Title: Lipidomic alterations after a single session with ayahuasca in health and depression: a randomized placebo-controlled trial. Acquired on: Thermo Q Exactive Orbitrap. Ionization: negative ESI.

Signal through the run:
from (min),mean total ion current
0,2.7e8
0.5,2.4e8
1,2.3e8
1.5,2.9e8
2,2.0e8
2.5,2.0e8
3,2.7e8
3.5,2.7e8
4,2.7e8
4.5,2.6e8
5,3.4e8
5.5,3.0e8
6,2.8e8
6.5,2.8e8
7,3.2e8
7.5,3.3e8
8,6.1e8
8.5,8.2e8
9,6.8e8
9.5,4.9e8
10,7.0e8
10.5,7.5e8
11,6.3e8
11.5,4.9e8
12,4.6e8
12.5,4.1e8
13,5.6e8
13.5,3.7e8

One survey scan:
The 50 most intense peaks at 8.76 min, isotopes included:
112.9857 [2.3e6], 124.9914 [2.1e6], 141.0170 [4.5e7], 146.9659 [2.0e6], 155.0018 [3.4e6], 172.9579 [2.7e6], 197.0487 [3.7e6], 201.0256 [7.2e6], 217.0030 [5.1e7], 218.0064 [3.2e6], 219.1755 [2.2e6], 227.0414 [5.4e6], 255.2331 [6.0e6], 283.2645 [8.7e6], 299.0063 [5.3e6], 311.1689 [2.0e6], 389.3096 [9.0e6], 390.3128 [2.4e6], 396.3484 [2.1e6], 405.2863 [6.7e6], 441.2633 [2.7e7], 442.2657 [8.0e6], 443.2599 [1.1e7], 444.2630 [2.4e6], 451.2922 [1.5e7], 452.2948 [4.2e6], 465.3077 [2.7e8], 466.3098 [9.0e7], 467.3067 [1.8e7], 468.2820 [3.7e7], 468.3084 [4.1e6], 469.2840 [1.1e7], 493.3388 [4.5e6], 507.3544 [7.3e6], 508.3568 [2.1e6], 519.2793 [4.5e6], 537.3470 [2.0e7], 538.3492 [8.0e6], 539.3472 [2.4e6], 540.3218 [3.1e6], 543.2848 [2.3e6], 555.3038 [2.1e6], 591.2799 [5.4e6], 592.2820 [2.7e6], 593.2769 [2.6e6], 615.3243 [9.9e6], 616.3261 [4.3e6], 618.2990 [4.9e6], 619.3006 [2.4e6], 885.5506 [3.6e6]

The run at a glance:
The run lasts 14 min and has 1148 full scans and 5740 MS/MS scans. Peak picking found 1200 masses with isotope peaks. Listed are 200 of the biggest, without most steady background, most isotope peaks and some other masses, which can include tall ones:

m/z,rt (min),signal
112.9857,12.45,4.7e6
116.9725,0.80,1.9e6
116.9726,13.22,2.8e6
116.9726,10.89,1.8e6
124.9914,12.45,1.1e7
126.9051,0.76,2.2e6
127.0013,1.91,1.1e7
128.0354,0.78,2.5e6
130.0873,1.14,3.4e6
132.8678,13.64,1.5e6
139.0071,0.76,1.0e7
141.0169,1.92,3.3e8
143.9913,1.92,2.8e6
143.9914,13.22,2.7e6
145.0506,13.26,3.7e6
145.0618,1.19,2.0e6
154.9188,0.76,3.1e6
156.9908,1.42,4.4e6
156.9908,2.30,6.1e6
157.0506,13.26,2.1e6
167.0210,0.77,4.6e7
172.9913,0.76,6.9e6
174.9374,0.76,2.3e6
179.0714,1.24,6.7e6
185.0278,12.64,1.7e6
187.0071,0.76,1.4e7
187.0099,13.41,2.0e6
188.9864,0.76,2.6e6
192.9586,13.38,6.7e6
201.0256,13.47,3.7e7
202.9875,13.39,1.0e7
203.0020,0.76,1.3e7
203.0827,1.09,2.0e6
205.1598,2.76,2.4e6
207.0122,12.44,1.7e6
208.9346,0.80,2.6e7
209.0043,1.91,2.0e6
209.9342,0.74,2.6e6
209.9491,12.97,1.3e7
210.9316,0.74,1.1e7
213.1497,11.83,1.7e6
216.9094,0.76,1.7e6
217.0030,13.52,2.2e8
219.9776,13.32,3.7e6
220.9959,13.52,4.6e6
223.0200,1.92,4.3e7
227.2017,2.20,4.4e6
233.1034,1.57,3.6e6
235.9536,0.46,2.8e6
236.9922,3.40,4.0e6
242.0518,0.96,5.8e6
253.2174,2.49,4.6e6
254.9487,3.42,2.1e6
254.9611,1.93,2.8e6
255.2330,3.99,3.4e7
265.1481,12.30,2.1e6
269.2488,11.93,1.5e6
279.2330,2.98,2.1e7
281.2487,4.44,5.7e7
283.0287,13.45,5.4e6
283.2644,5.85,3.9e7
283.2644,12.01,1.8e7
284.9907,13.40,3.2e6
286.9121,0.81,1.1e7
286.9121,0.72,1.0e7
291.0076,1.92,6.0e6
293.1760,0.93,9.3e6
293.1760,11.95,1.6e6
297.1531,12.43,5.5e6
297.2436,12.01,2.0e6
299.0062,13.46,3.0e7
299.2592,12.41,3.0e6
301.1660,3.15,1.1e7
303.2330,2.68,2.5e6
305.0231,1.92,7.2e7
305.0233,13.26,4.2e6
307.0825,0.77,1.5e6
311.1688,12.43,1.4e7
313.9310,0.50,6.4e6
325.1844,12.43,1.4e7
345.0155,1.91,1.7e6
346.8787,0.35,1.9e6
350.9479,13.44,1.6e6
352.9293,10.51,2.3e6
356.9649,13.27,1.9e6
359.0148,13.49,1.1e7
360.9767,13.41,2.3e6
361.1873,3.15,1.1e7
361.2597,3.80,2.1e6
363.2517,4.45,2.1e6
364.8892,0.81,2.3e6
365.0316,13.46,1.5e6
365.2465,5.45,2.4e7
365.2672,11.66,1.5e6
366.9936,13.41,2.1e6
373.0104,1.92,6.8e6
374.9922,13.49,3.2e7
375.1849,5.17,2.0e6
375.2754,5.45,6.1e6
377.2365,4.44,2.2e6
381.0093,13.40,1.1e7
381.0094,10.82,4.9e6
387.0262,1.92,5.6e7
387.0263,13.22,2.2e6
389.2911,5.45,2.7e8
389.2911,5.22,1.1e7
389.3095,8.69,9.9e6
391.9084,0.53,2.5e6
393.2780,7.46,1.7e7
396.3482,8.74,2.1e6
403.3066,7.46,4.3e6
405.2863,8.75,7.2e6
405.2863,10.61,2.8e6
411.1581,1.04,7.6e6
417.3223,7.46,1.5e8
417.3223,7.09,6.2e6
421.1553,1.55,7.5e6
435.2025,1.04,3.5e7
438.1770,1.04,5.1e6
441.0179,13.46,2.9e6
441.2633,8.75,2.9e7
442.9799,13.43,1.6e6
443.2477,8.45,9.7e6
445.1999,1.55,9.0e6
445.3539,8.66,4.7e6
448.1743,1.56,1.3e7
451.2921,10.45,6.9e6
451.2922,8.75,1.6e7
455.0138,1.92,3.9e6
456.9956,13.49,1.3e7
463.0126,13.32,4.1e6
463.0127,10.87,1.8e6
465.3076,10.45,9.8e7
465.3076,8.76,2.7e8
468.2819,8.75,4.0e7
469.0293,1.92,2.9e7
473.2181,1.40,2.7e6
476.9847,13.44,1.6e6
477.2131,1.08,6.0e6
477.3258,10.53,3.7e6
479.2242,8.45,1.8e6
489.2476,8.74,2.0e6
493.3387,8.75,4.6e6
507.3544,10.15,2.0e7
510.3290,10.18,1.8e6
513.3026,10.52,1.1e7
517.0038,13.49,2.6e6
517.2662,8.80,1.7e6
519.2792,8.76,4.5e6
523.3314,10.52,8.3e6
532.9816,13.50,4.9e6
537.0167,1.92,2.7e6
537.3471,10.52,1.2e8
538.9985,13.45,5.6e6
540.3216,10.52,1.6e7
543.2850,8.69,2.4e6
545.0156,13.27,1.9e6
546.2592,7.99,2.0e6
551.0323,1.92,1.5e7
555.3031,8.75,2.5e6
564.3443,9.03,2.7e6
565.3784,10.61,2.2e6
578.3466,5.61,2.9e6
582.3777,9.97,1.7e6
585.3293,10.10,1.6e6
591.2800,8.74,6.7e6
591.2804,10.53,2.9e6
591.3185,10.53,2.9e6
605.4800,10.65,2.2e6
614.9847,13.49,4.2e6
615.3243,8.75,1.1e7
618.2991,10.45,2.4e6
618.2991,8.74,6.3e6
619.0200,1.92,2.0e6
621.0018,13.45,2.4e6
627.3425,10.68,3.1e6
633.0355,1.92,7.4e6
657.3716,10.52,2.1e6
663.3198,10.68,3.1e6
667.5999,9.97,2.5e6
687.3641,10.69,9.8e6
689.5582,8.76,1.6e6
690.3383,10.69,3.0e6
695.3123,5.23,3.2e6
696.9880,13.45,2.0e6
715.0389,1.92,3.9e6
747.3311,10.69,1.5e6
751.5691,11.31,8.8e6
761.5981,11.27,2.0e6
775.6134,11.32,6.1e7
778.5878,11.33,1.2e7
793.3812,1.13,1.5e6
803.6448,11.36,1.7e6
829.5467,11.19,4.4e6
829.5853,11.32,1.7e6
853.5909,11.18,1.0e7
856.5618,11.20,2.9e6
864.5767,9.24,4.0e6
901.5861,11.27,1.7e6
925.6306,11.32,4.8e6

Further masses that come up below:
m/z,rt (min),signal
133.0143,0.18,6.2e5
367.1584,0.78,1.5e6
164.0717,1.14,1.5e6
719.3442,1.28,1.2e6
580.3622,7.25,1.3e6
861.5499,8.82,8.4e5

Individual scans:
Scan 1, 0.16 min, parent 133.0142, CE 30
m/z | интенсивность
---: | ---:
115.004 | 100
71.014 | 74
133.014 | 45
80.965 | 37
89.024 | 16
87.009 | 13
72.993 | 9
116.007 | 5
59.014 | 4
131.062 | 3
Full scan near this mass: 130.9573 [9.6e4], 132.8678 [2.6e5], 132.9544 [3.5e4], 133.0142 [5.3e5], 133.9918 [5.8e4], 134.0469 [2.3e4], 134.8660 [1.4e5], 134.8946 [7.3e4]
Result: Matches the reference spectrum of Malic acid. Formula C4H6O5, ion [M-H]-, structure O=C(O)CC(O)C(=O)O. (Hydroxy acids and derivatives).
Annotated peaks:
71.014: C3H3O2- (CH2O3 lost)
72.993: C2HO3- (C2H4O2 lost)
87.009: C3H3O3- (CH2O2 lost)
89.024: C3H5O3- (CO2 lost)
115.004: C4H3O4- (H2O lost)
133.014: C4H5O5- precursor

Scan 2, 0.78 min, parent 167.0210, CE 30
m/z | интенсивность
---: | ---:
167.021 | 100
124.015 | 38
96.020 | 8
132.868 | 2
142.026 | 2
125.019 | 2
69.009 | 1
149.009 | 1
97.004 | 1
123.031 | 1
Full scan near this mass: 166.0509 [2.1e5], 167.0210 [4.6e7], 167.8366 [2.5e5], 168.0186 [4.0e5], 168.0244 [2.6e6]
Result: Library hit: Uric acid; C5H4N4O3; [M-H]-; O=c1[nH]c(=O)c2[nH]c(=O)[nH]c2[nH]1. Belongs to Organoheterocyclic compounds / Imidazopyrimidines.
Annotated peaks:
69.009: C2HN2O- (C3H2N2O2 lost)
96.020: C3H2N3O- (C2HNO2 lost)
97.004: C3HN2O2- (C2H2N2O lost)
123.031: C4H3N4O- (CO2 lost)
124.015: C4H2N3O2- (HNCO lost)
167.021: C5H3N4O3- precursor

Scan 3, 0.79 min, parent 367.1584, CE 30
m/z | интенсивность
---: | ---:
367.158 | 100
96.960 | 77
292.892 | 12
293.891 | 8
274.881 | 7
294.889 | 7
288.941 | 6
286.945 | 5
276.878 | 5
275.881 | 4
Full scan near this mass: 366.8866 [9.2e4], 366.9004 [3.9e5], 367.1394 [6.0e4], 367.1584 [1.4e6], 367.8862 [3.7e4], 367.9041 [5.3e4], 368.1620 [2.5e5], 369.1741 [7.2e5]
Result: [M-H]- of C19H28O5S; best candidate, uncertain: dehydroepiandrosterone sulfate, CC12CCC3C(CC=C4CC(OS(=O)(=O)O)CCC43C)C1CCC2=O. Likely class: Steroids and steroid derivatives.
Structure candidates for C19H28O5S [M-H]-, most likely first:
dehydroepiandrosterone sulfate, CC12CCC3C(CC=C4CC(OS(=O)(=O)O)CCC43C)C1CCC2=O 0.70
CC1CC2C(CC=C3CC(OS(=O)(=O)O)CCC32C)C2CCC(=O)C12 0.07
none of these 0.23
Annotated peaks:
96.960: HO4S-
367.158: C19H27O5S- precursor

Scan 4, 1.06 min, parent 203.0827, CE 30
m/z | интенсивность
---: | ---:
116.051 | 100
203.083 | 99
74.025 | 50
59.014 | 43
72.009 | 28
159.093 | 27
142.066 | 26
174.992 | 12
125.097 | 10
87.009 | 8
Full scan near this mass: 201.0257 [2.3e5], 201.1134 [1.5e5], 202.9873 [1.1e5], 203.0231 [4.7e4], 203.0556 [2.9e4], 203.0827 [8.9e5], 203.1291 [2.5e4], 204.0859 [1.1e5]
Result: Formula C11H12N2O2, ion [M-H]-. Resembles Tryptophan (NC(Cc1c[nH]c2ccccc12)C(=O)O) but not peak for peak; possibly an isomer. Class: Indoles and derivatives.
Annotated peaks:
72.009: C2H2NO2-
74.025: C2H4NO2-
116.051: C8H6N- (C3H5NO2 lost)
142.066: C10H8N- (CH3NO2 lost)
159.093: C10H11N2- (CO2 lost)
203.083: C11H11N2O2- precursor

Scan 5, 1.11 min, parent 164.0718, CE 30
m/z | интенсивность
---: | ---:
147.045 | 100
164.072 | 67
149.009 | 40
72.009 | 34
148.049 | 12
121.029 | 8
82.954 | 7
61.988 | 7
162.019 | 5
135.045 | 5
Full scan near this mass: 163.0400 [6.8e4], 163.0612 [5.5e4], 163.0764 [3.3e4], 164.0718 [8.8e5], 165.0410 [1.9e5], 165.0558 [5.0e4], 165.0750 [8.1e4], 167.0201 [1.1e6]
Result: Likely Phenylalanine, NC(Cc1ccccc1)C(=O)O (C9H11NO2, [M-H]-). Likely class: Carboxylic acids and derivatives.
Structure candidates for C9H11NO2 [M-H]-, most likely first:
Phenylalanine, NC(Cc1ccccc1)C(=O)O 0.88
none of these 0.12
Annotated peaks:
72.009: C2H2NO2- (C7H8 lost)
121.029: C7H5O2- (C2H5N lost)
135.045: C8H7O2- (CH3N lost)
147.045: C9H7O2- (NH3 lost)
164.072: C9H10NO2- precursor

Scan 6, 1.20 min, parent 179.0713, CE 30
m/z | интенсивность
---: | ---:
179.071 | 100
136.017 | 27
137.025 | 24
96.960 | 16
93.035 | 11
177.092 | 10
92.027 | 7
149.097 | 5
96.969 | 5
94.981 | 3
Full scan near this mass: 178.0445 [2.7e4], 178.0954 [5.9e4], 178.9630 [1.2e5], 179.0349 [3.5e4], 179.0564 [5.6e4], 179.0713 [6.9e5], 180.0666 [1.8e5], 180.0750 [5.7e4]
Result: [M-H]- of C10H12O3; a weak lead is Propylparaben, CCCOC(=O)c1ccc(O)cc1 or something close to it. Likely class: Benzene and substituted derivatives.
Structure candidates for C10H12O3 [M-H]-, most likely first:
Propylparaben, CCCOC(=O)c1ccc(O)cc1 0.46
Propyl 2-furanacrylate, CCCOC(=O)C=Cc1ccco1 0.29
Isopropylparaben, CC(C)OC(=O)c1ccc(O)cc1 0.16
none of these 0.09
Annotated peaks:
92.027: C6H4O-•
93.035: C6H5O- (C4H6O2 lost)
136.017: C7H4O3-•
137.025: C7H5O3- (C3H6 lost)
179.071: C10H11O3- precursor

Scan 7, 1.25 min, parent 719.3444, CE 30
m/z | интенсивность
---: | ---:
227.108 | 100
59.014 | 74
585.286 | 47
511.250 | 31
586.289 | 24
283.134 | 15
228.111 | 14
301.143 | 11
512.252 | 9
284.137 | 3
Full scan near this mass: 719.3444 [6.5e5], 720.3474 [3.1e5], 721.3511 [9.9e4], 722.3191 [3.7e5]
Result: [M+CH3COO]- of C39H48O9; best candidate, uncertain: CC(C)(c1ccc(OCC(O)CO)cc1)c1ccc(OCC(O)COc2ccc(C(C)(C)c3ccc(OCC(O)CO)cc3)cc2)cc1.
Structure candidates for C39H48O9 [M+CH3COO]-, most likely first:
CC(C)(c1ccc(OCC(O)CO)cc1)c1ccc(OCC(O)COc2ccc(C(C)(C)c3ccc(OCC(O)CO)cc3)cc2)cc1 0.56
none of these 0.44
Annotated peaks:
59.014: C2H3O2-
227.108: C15H15O2-
283.134: C18H19O3-
511.250: C33H35O5-
585.286: C36H41O7-

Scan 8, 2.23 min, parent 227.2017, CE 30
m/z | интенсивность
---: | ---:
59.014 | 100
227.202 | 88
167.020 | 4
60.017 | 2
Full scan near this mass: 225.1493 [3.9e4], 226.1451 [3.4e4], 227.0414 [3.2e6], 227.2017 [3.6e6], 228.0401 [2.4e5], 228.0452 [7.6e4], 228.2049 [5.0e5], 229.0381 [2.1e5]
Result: Likely formula C14H28O2 ([M-H]-, ion C14H27O2-). Likely class: Fatty Acyls.
Structure candidates for C14H28O2 [M-H]-, most likely first:
Dodecyl acetate, CCCCCCCCCCCCOC(C)=O 0.45
none of these 0.55
Annotated peaks:
59.014: C2H3O2-
227.202: C14H27O2- precursor

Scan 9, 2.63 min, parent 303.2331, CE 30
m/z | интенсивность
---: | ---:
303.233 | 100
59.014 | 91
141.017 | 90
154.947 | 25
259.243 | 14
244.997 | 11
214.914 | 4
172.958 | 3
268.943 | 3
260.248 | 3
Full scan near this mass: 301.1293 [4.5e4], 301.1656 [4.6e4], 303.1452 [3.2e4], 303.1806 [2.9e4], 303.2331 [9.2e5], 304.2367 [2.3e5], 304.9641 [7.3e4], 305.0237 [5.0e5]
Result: Probably FA 20:4, C20H32O2, as [M-H]-.

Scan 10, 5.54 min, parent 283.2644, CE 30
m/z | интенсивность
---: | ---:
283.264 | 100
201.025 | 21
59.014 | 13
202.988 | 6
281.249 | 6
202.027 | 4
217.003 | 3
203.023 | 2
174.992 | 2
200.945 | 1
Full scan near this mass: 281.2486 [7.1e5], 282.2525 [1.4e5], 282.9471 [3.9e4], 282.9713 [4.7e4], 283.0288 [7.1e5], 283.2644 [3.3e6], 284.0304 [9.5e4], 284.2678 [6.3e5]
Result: Likely formula C18H36O2 ([M-H]-, ion C18H35O2-).

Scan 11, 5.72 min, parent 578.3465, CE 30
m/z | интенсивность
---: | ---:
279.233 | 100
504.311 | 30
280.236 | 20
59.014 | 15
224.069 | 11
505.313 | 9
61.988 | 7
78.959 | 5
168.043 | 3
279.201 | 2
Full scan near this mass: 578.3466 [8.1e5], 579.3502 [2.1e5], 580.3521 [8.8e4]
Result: Probably LPC 18:2, C26H50NO7P, as [M+CH3COO]-.
Annotated peaks:
59.014: C2H3O2-
78.959: O3P-
224.069: C7H15NO5P-
279.233: C18H31O2-
504.311: C25H47NO7P- (C3H6O2 lost)

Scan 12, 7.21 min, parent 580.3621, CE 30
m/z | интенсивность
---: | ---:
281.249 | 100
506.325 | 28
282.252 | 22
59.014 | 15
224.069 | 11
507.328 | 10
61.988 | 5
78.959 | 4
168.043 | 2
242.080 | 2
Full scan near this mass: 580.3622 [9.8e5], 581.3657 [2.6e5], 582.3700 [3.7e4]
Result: Tentatively the lipid LPC 18:1 (C26H52NO7P, [M+CH3COO]-).
Annotated peaks:
59.014: C2H3O2-
78.959: O3P-
224.069: C7H15NO5P-
281.249: C18H33O2-
506.325: C25H49NO7P- (C3H6O2 lost)

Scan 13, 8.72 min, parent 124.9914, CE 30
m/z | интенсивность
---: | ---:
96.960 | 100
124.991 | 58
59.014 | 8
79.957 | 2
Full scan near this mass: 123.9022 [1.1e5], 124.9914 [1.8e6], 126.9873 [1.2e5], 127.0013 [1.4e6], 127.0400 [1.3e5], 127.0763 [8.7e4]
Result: Likely Ethyl sulfate, CCOS(=O)(=O)O (C2H6O4S, [M-H]-). Likely class: Organic sulfuric acids and derivatives.
Structure candidates for C2H6O4S [M-H]-, most likely first:
Ethyl sulfate, CCOS(=O)(=O)O 0.88
none of these 0.12
Annotated peaks:
59.014: C2H3O2- (H2O2S lost)
96.960: HO4S- hydrogen sulfate
124.991: C2H5O4S- precursor

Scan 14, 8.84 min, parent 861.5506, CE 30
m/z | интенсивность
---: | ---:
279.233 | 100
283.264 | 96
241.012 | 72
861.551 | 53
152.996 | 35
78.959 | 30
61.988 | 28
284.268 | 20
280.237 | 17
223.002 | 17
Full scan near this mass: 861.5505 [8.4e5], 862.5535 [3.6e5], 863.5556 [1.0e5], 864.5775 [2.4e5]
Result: Lipid: PI 18:0_18:2 (C45H83O13P, [M-H]-).
Annotated peaks:
78.959: O3P-
152.996: C3H6O5P-
223.002: C6H8O7P-
241.012: C6H10O8P-
279.233: C18H31O2-
283.264: C18H35O2-
861.551: C45H82O13P- precursor

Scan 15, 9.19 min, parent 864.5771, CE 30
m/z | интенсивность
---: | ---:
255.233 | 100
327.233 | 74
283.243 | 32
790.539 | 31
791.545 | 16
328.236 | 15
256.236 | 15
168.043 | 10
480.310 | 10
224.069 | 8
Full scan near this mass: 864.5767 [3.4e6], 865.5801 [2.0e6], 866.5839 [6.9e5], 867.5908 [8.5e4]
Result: Lipid: PC 16:0_22:6 (C46H80NO8P, [M+CH3COO]-).
Annotated peaks:
168.043: C4H11NO4P-
224.069: C7H15NO5P-
255.233: C16H31O2-
283.243: C21H31-
327.233: C22H31O2-
480.310: C23H47NO7P-
790.539: C45H77NO8P- (C3H6O2 lost)
791.545: C45H78NO8P-•

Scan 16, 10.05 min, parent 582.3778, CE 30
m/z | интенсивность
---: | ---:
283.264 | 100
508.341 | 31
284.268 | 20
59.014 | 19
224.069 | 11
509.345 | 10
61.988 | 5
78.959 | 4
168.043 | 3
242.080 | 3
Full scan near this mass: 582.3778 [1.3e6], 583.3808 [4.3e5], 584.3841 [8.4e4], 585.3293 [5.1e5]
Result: [M+CH3COO]- of LPC 18:0, C26H54NO7P; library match, given at the level the spectrum supports. The spectrum gives chain length, not branching or attachment site. Class: lysophosphatidylcholine.
Annotated peaks:
78.959: O3P-
168.043: C4H11NO4P-
224.069: C7H15NO5P-
242.080: C7H17NO6P-
283.264: C18H35O2-
508.341: C25H51NO7P- (C3H6O2 lost)

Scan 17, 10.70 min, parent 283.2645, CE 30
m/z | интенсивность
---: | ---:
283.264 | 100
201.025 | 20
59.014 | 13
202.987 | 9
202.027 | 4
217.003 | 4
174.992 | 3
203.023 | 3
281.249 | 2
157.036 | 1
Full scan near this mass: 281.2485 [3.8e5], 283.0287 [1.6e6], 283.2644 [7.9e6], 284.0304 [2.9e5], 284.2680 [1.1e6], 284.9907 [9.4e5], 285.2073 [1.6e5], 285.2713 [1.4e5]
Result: Likely formula C18H36O2 ([M-H]-, ion C18H35O2-).

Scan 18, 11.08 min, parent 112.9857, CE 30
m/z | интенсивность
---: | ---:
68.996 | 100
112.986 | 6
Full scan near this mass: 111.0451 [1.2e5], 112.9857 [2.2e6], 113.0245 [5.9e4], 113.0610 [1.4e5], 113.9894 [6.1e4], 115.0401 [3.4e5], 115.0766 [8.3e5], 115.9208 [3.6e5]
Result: Likely formula C2HF3O2 ([M-H]-, ion C2F3O2-). Likely class: Carboxylic acids and derivatives.
Structure candidates for C2HF3O2 [M-H]-, most likely first:
Trifluoroacetic acid, O=C(O)C(F)(F)F 0.49
2,2-difluoro-2-hydroxyacetyl fluoride, O=C(F)C(O)(F)F 0.10
difluoromethyl carbonofluoridate, O=C(F)OC(F)F 0.05
none of these 0.36
Annotated peaks:
68.996: CF3- (CO2 lost)
112.986: C2F3O2- precursor

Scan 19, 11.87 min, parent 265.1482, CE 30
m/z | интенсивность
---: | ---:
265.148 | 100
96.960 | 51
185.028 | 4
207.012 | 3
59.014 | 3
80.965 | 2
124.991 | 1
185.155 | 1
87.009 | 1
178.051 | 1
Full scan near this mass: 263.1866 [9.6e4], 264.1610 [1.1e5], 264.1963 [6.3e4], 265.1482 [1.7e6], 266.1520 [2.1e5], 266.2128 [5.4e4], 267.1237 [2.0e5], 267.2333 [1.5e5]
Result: [M-H]- of C12H26O4S; a weak lead is Dodecyl sulfate, CCCCCCCCCCCCOS(=O)(=O)O or something close to it. Likely class: Organic sulfuric acids and derivatives.
Annotated peaks:
59.014: C2H3O2-
96.960: HO4S-
265.148: C12H25O4S- precursor

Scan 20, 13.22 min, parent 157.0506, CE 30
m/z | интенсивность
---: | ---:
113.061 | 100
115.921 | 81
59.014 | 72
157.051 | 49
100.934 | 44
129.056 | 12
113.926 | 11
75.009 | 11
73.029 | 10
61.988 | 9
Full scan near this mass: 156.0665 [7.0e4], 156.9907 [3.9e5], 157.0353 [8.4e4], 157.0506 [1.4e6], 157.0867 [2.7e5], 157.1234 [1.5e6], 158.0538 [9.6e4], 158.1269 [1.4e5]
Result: Likely formula C7H10O4 ([M-H]-, ion C7H9O4-). The spectrum may be mixed.
Annotated peaks:
59.014: C2H3O2- (C5H6O2 lost)
73.029: C3H5O2- (C4H4O2 lost)
75.009: C2H3O3- (C5H6O lost)
113.061: C6H9O2- (CO2 lost)
129.056: C6H9O3- (CO lost)
157.051: C7H9O4- precursor

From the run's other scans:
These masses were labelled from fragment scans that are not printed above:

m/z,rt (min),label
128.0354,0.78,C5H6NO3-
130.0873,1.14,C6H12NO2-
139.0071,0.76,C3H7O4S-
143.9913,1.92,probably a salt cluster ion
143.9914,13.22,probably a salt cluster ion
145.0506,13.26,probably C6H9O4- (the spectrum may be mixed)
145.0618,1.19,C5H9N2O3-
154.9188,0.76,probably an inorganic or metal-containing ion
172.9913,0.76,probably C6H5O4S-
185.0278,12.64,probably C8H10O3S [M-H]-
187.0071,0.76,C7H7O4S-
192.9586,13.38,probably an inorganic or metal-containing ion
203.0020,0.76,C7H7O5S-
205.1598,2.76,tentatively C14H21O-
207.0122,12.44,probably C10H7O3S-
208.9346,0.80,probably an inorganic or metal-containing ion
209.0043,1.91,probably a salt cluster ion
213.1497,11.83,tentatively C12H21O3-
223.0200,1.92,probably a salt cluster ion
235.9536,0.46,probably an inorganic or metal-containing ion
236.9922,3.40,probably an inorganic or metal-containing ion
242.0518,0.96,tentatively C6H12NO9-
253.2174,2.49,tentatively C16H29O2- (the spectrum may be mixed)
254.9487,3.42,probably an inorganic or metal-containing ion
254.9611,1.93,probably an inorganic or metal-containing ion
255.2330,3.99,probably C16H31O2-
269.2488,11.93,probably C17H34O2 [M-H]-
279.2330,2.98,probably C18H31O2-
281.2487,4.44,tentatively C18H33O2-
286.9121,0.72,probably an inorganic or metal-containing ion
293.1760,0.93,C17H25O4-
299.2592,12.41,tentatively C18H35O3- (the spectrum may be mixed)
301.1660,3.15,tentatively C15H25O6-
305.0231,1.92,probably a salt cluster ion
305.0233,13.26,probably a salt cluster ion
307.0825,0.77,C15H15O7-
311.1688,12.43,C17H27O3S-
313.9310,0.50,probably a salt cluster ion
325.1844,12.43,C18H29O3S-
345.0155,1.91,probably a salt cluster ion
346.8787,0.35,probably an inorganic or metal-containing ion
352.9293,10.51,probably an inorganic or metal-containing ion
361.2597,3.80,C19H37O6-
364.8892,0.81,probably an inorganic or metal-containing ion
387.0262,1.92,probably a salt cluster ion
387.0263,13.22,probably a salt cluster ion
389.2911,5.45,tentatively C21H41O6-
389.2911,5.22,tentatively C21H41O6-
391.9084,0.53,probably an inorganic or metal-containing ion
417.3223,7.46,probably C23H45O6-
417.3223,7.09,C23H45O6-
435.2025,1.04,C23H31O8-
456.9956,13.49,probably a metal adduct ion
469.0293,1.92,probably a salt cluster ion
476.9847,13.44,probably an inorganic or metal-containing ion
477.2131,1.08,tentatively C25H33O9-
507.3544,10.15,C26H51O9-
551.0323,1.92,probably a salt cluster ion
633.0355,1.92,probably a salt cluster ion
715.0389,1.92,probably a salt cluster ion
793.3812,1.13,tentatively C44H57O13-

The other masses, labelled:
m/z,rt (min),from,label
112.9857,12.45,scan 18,probably C2HF3O2 [M-H]-
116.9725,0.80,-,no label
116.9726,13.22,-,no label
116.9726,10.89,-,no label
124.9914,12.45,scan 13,"likely Ethyl sulfate, C2H6O4S [M-H]-"
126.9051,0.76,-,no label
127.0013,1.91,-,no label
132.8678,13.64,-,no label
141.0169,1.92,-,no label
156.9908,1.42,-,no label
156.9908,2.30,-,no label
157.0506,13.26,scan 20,probably C7H10O4 [M-H]- (the spectrum may be mixed)
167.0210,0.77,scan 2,"putatively Uric acid, C5H4N4O3 [M-H]-"
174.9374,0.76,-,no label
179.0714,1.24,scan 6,"tentatively Propylparaben or an isomer, C10H12O3 [M-H]-"
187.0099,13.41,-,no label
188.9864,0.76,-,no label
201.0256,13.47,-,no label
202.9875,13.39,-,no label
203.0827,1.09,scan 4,"tentatively Tryptophan or an isomer, C11H12N2O2 [M-H]-"
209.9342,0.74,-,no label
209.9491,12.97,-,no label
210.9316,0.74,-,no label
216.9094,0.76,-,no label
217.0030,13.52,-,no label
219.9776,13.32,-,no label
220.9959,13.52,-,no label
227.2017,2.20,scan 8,probably C14H28O2 [M-H]-
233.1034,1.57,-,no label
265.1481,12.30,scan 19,"tentatively Dodecyl sulfate or an isomer, C12H26O4S [M-H]-, usually a lab contaminant"
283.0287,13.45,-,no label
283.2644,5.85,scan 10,probably C18H36O2 [M-H]-
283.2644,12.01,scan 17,probably C18H36O2 [M-H]-
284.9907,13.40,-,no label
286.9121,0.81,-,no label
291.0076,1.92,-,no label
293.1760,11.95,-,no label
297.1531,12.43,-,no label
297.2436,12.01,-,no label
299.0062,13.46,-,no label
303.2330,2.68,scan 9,"likely FA 20:4, C20H32O2 [M-H]-"
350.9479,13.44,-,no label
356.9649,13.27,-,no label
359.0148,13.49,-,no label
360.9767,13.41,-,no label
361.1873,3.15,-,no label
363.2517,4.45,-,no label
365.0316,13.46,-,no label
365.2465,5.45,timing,probably [M+Cl]- of the molecule that gives 389.2911 (tentatively C19H38O4)
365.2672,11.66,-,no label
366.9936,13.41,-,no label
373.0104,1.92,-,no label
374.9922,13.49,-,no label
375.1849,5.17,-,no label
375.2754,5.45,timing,probably [M+HCOO]- of the molecule that gives 389.2911 (tentatively C19H38O4)
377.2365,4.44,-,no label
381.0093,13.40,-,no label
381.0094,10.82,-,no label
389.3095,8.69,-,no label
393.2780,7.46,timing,probably [M+Cl]- of the molecule that gives 417.3223 (C21H42O4)
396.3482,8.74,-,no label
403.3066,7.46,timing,probably [M+HCOO]- of the molecule that gives 417.3223 (C21H42O4)
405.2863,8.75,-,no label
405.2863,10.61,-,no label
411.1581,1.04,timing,probably [M+Cl]- of the molecule that gives 435.2025 (C21H28O6)
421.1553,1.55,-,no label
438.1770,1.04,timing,probably [M+NO3]- of the molecule that gives 435.2025 (C21H28O6)
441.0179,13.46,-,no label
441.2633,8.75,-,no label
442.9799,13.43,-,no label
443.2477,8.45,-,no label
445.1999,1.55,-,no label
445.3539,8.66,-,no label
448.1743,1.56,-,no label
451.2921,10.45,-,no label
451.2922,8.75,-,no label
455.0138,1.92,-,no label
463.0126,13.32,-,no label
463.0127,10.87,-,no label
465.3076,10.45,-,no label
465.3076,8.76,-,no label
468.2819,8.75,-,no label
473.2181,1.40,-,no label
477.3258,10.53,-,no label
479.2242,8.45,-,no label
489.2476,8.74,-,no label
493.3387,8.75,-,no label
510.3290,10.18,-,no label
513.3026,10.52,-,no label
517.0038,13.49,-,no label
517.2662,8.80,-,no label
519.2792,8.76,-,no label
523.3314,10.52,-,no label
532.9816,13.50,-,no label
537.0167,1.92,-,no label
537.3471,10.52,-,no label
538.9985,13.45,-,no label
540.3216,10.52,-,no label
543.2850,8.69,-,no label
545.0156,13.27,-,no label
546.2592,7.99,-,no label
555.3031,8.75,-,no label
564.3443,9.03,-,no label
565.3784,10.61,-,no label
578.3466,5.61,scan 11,"likely LPC 18:2, C26H50NO7P [M+CH3COO]-"
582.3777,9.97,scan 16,"putatively LPC 18:0, C26H54NO7P [M+CH3COO]-"
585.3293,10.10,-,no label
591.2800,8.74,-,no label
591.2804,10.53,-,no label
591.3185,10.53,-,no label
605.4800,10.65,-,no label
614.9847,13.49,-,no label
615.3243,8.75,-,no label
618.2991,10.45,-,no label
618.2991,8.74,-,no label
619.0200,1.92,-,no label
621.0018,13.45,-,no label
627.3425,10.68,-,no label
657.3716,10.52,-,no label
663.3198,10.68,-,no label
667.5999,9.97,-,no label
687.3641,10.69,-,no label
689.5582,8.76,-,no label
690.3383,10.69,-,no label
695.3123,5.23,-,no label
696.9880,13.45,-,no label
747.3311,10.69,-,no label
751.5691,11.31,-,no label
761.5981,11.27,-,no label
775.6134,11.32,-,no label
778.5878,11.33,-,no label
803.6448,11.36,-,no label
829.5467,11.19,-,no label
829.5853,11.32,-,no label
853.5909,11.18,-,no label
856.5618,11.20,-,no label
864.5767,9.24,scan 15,"PC 16:0_22:6, C46H80NO8P [M+CH3COO]-"
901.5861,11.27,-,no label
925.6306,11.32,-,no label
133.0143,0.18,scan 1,"putatively Malic acid, C4H6O5 [M-H]-"
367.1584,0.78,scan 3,"tentatively dehydroepiandrosterone sulfate, C19H28O5S [M-H]-"
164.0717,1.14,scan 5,"likely Phenylalanine, C9H11NO2 [M-H]-"
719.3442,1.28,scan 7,"tentatively CC(C)(c1ccc(OCC(O)CO)cc1)c1ccc(OCC(O)COc2ccc(C(C)(C)c3ccc(OCC(O)CO)cc3)cc2)cc1, C39H48O9 [M+CH3COO]-, usually a lab contaminant"
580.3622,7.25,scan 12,"tentatively LPC 18:1, C26H52NO7P [M+CH3COO]-"
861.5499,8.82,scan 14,"PI 18:0_18:2, C45H83O13P [M-H]-"

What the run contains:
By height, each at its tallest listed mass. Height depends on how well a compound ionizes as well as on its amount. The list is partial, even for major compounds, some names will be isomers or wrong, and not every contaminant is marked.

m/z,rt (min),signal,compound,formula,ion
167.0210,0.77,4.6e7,putatively Uric acid,C5H4N4O3,[M-H]-
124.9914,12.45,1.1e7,likely Ethyl sulfate,C2H6O4S,[M-H]-
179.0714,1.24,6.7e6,tentatively Propylparaben or an isomer,C10H12O3,[M-H]-
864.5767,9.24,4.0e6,PC 16:0_22:6,C46H80NO8P,[M+CH3COO]-
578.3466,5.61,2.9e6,likely LPC 18:2,C26H50NO7P,[M+CH3COO]-
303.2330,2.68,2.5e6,likely FA 20:4,C20H32O2,[M-H]-
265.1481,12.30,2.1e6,"tentatively Dodecyl sulfate or an isomer, usually a lab contaminant",C12H26O4S,[M-H]-
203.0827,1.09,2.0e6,tentatively Tryptophan or an isomer,C11H12N2O2,[M-H]-
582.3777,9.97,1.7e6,putatively LPC 18:0,C26H54NO7P,[M+CH3COO]-
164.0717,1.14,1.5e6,likely Phenylalanine,C9H11NO2,[M-H]-
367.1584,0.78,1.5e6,tentatively dehydroepiandrosterone sulfate,C19H28O5S,[M-H]-
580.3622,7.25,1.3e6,tentatively LPC 18:1,C26H52NO7P,[M+CH3COO]-
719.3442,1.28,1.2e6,"tentatively CC(C)(c1ccc(OCC(O)CO)cc1)c1ccc(OCC(O)COc2ccc(C(C)(C)c3ccc(OCC(O)CO)cc3)cc2)cc1, usually a lab contaminant",C39H48O9,[M+CH3COO]-
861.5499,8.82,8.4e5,PI 18:0_18:2,C45H83O13P,[M-H]-
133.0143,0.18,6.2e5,putatively Malic acid,C4H6O5,[M-H]-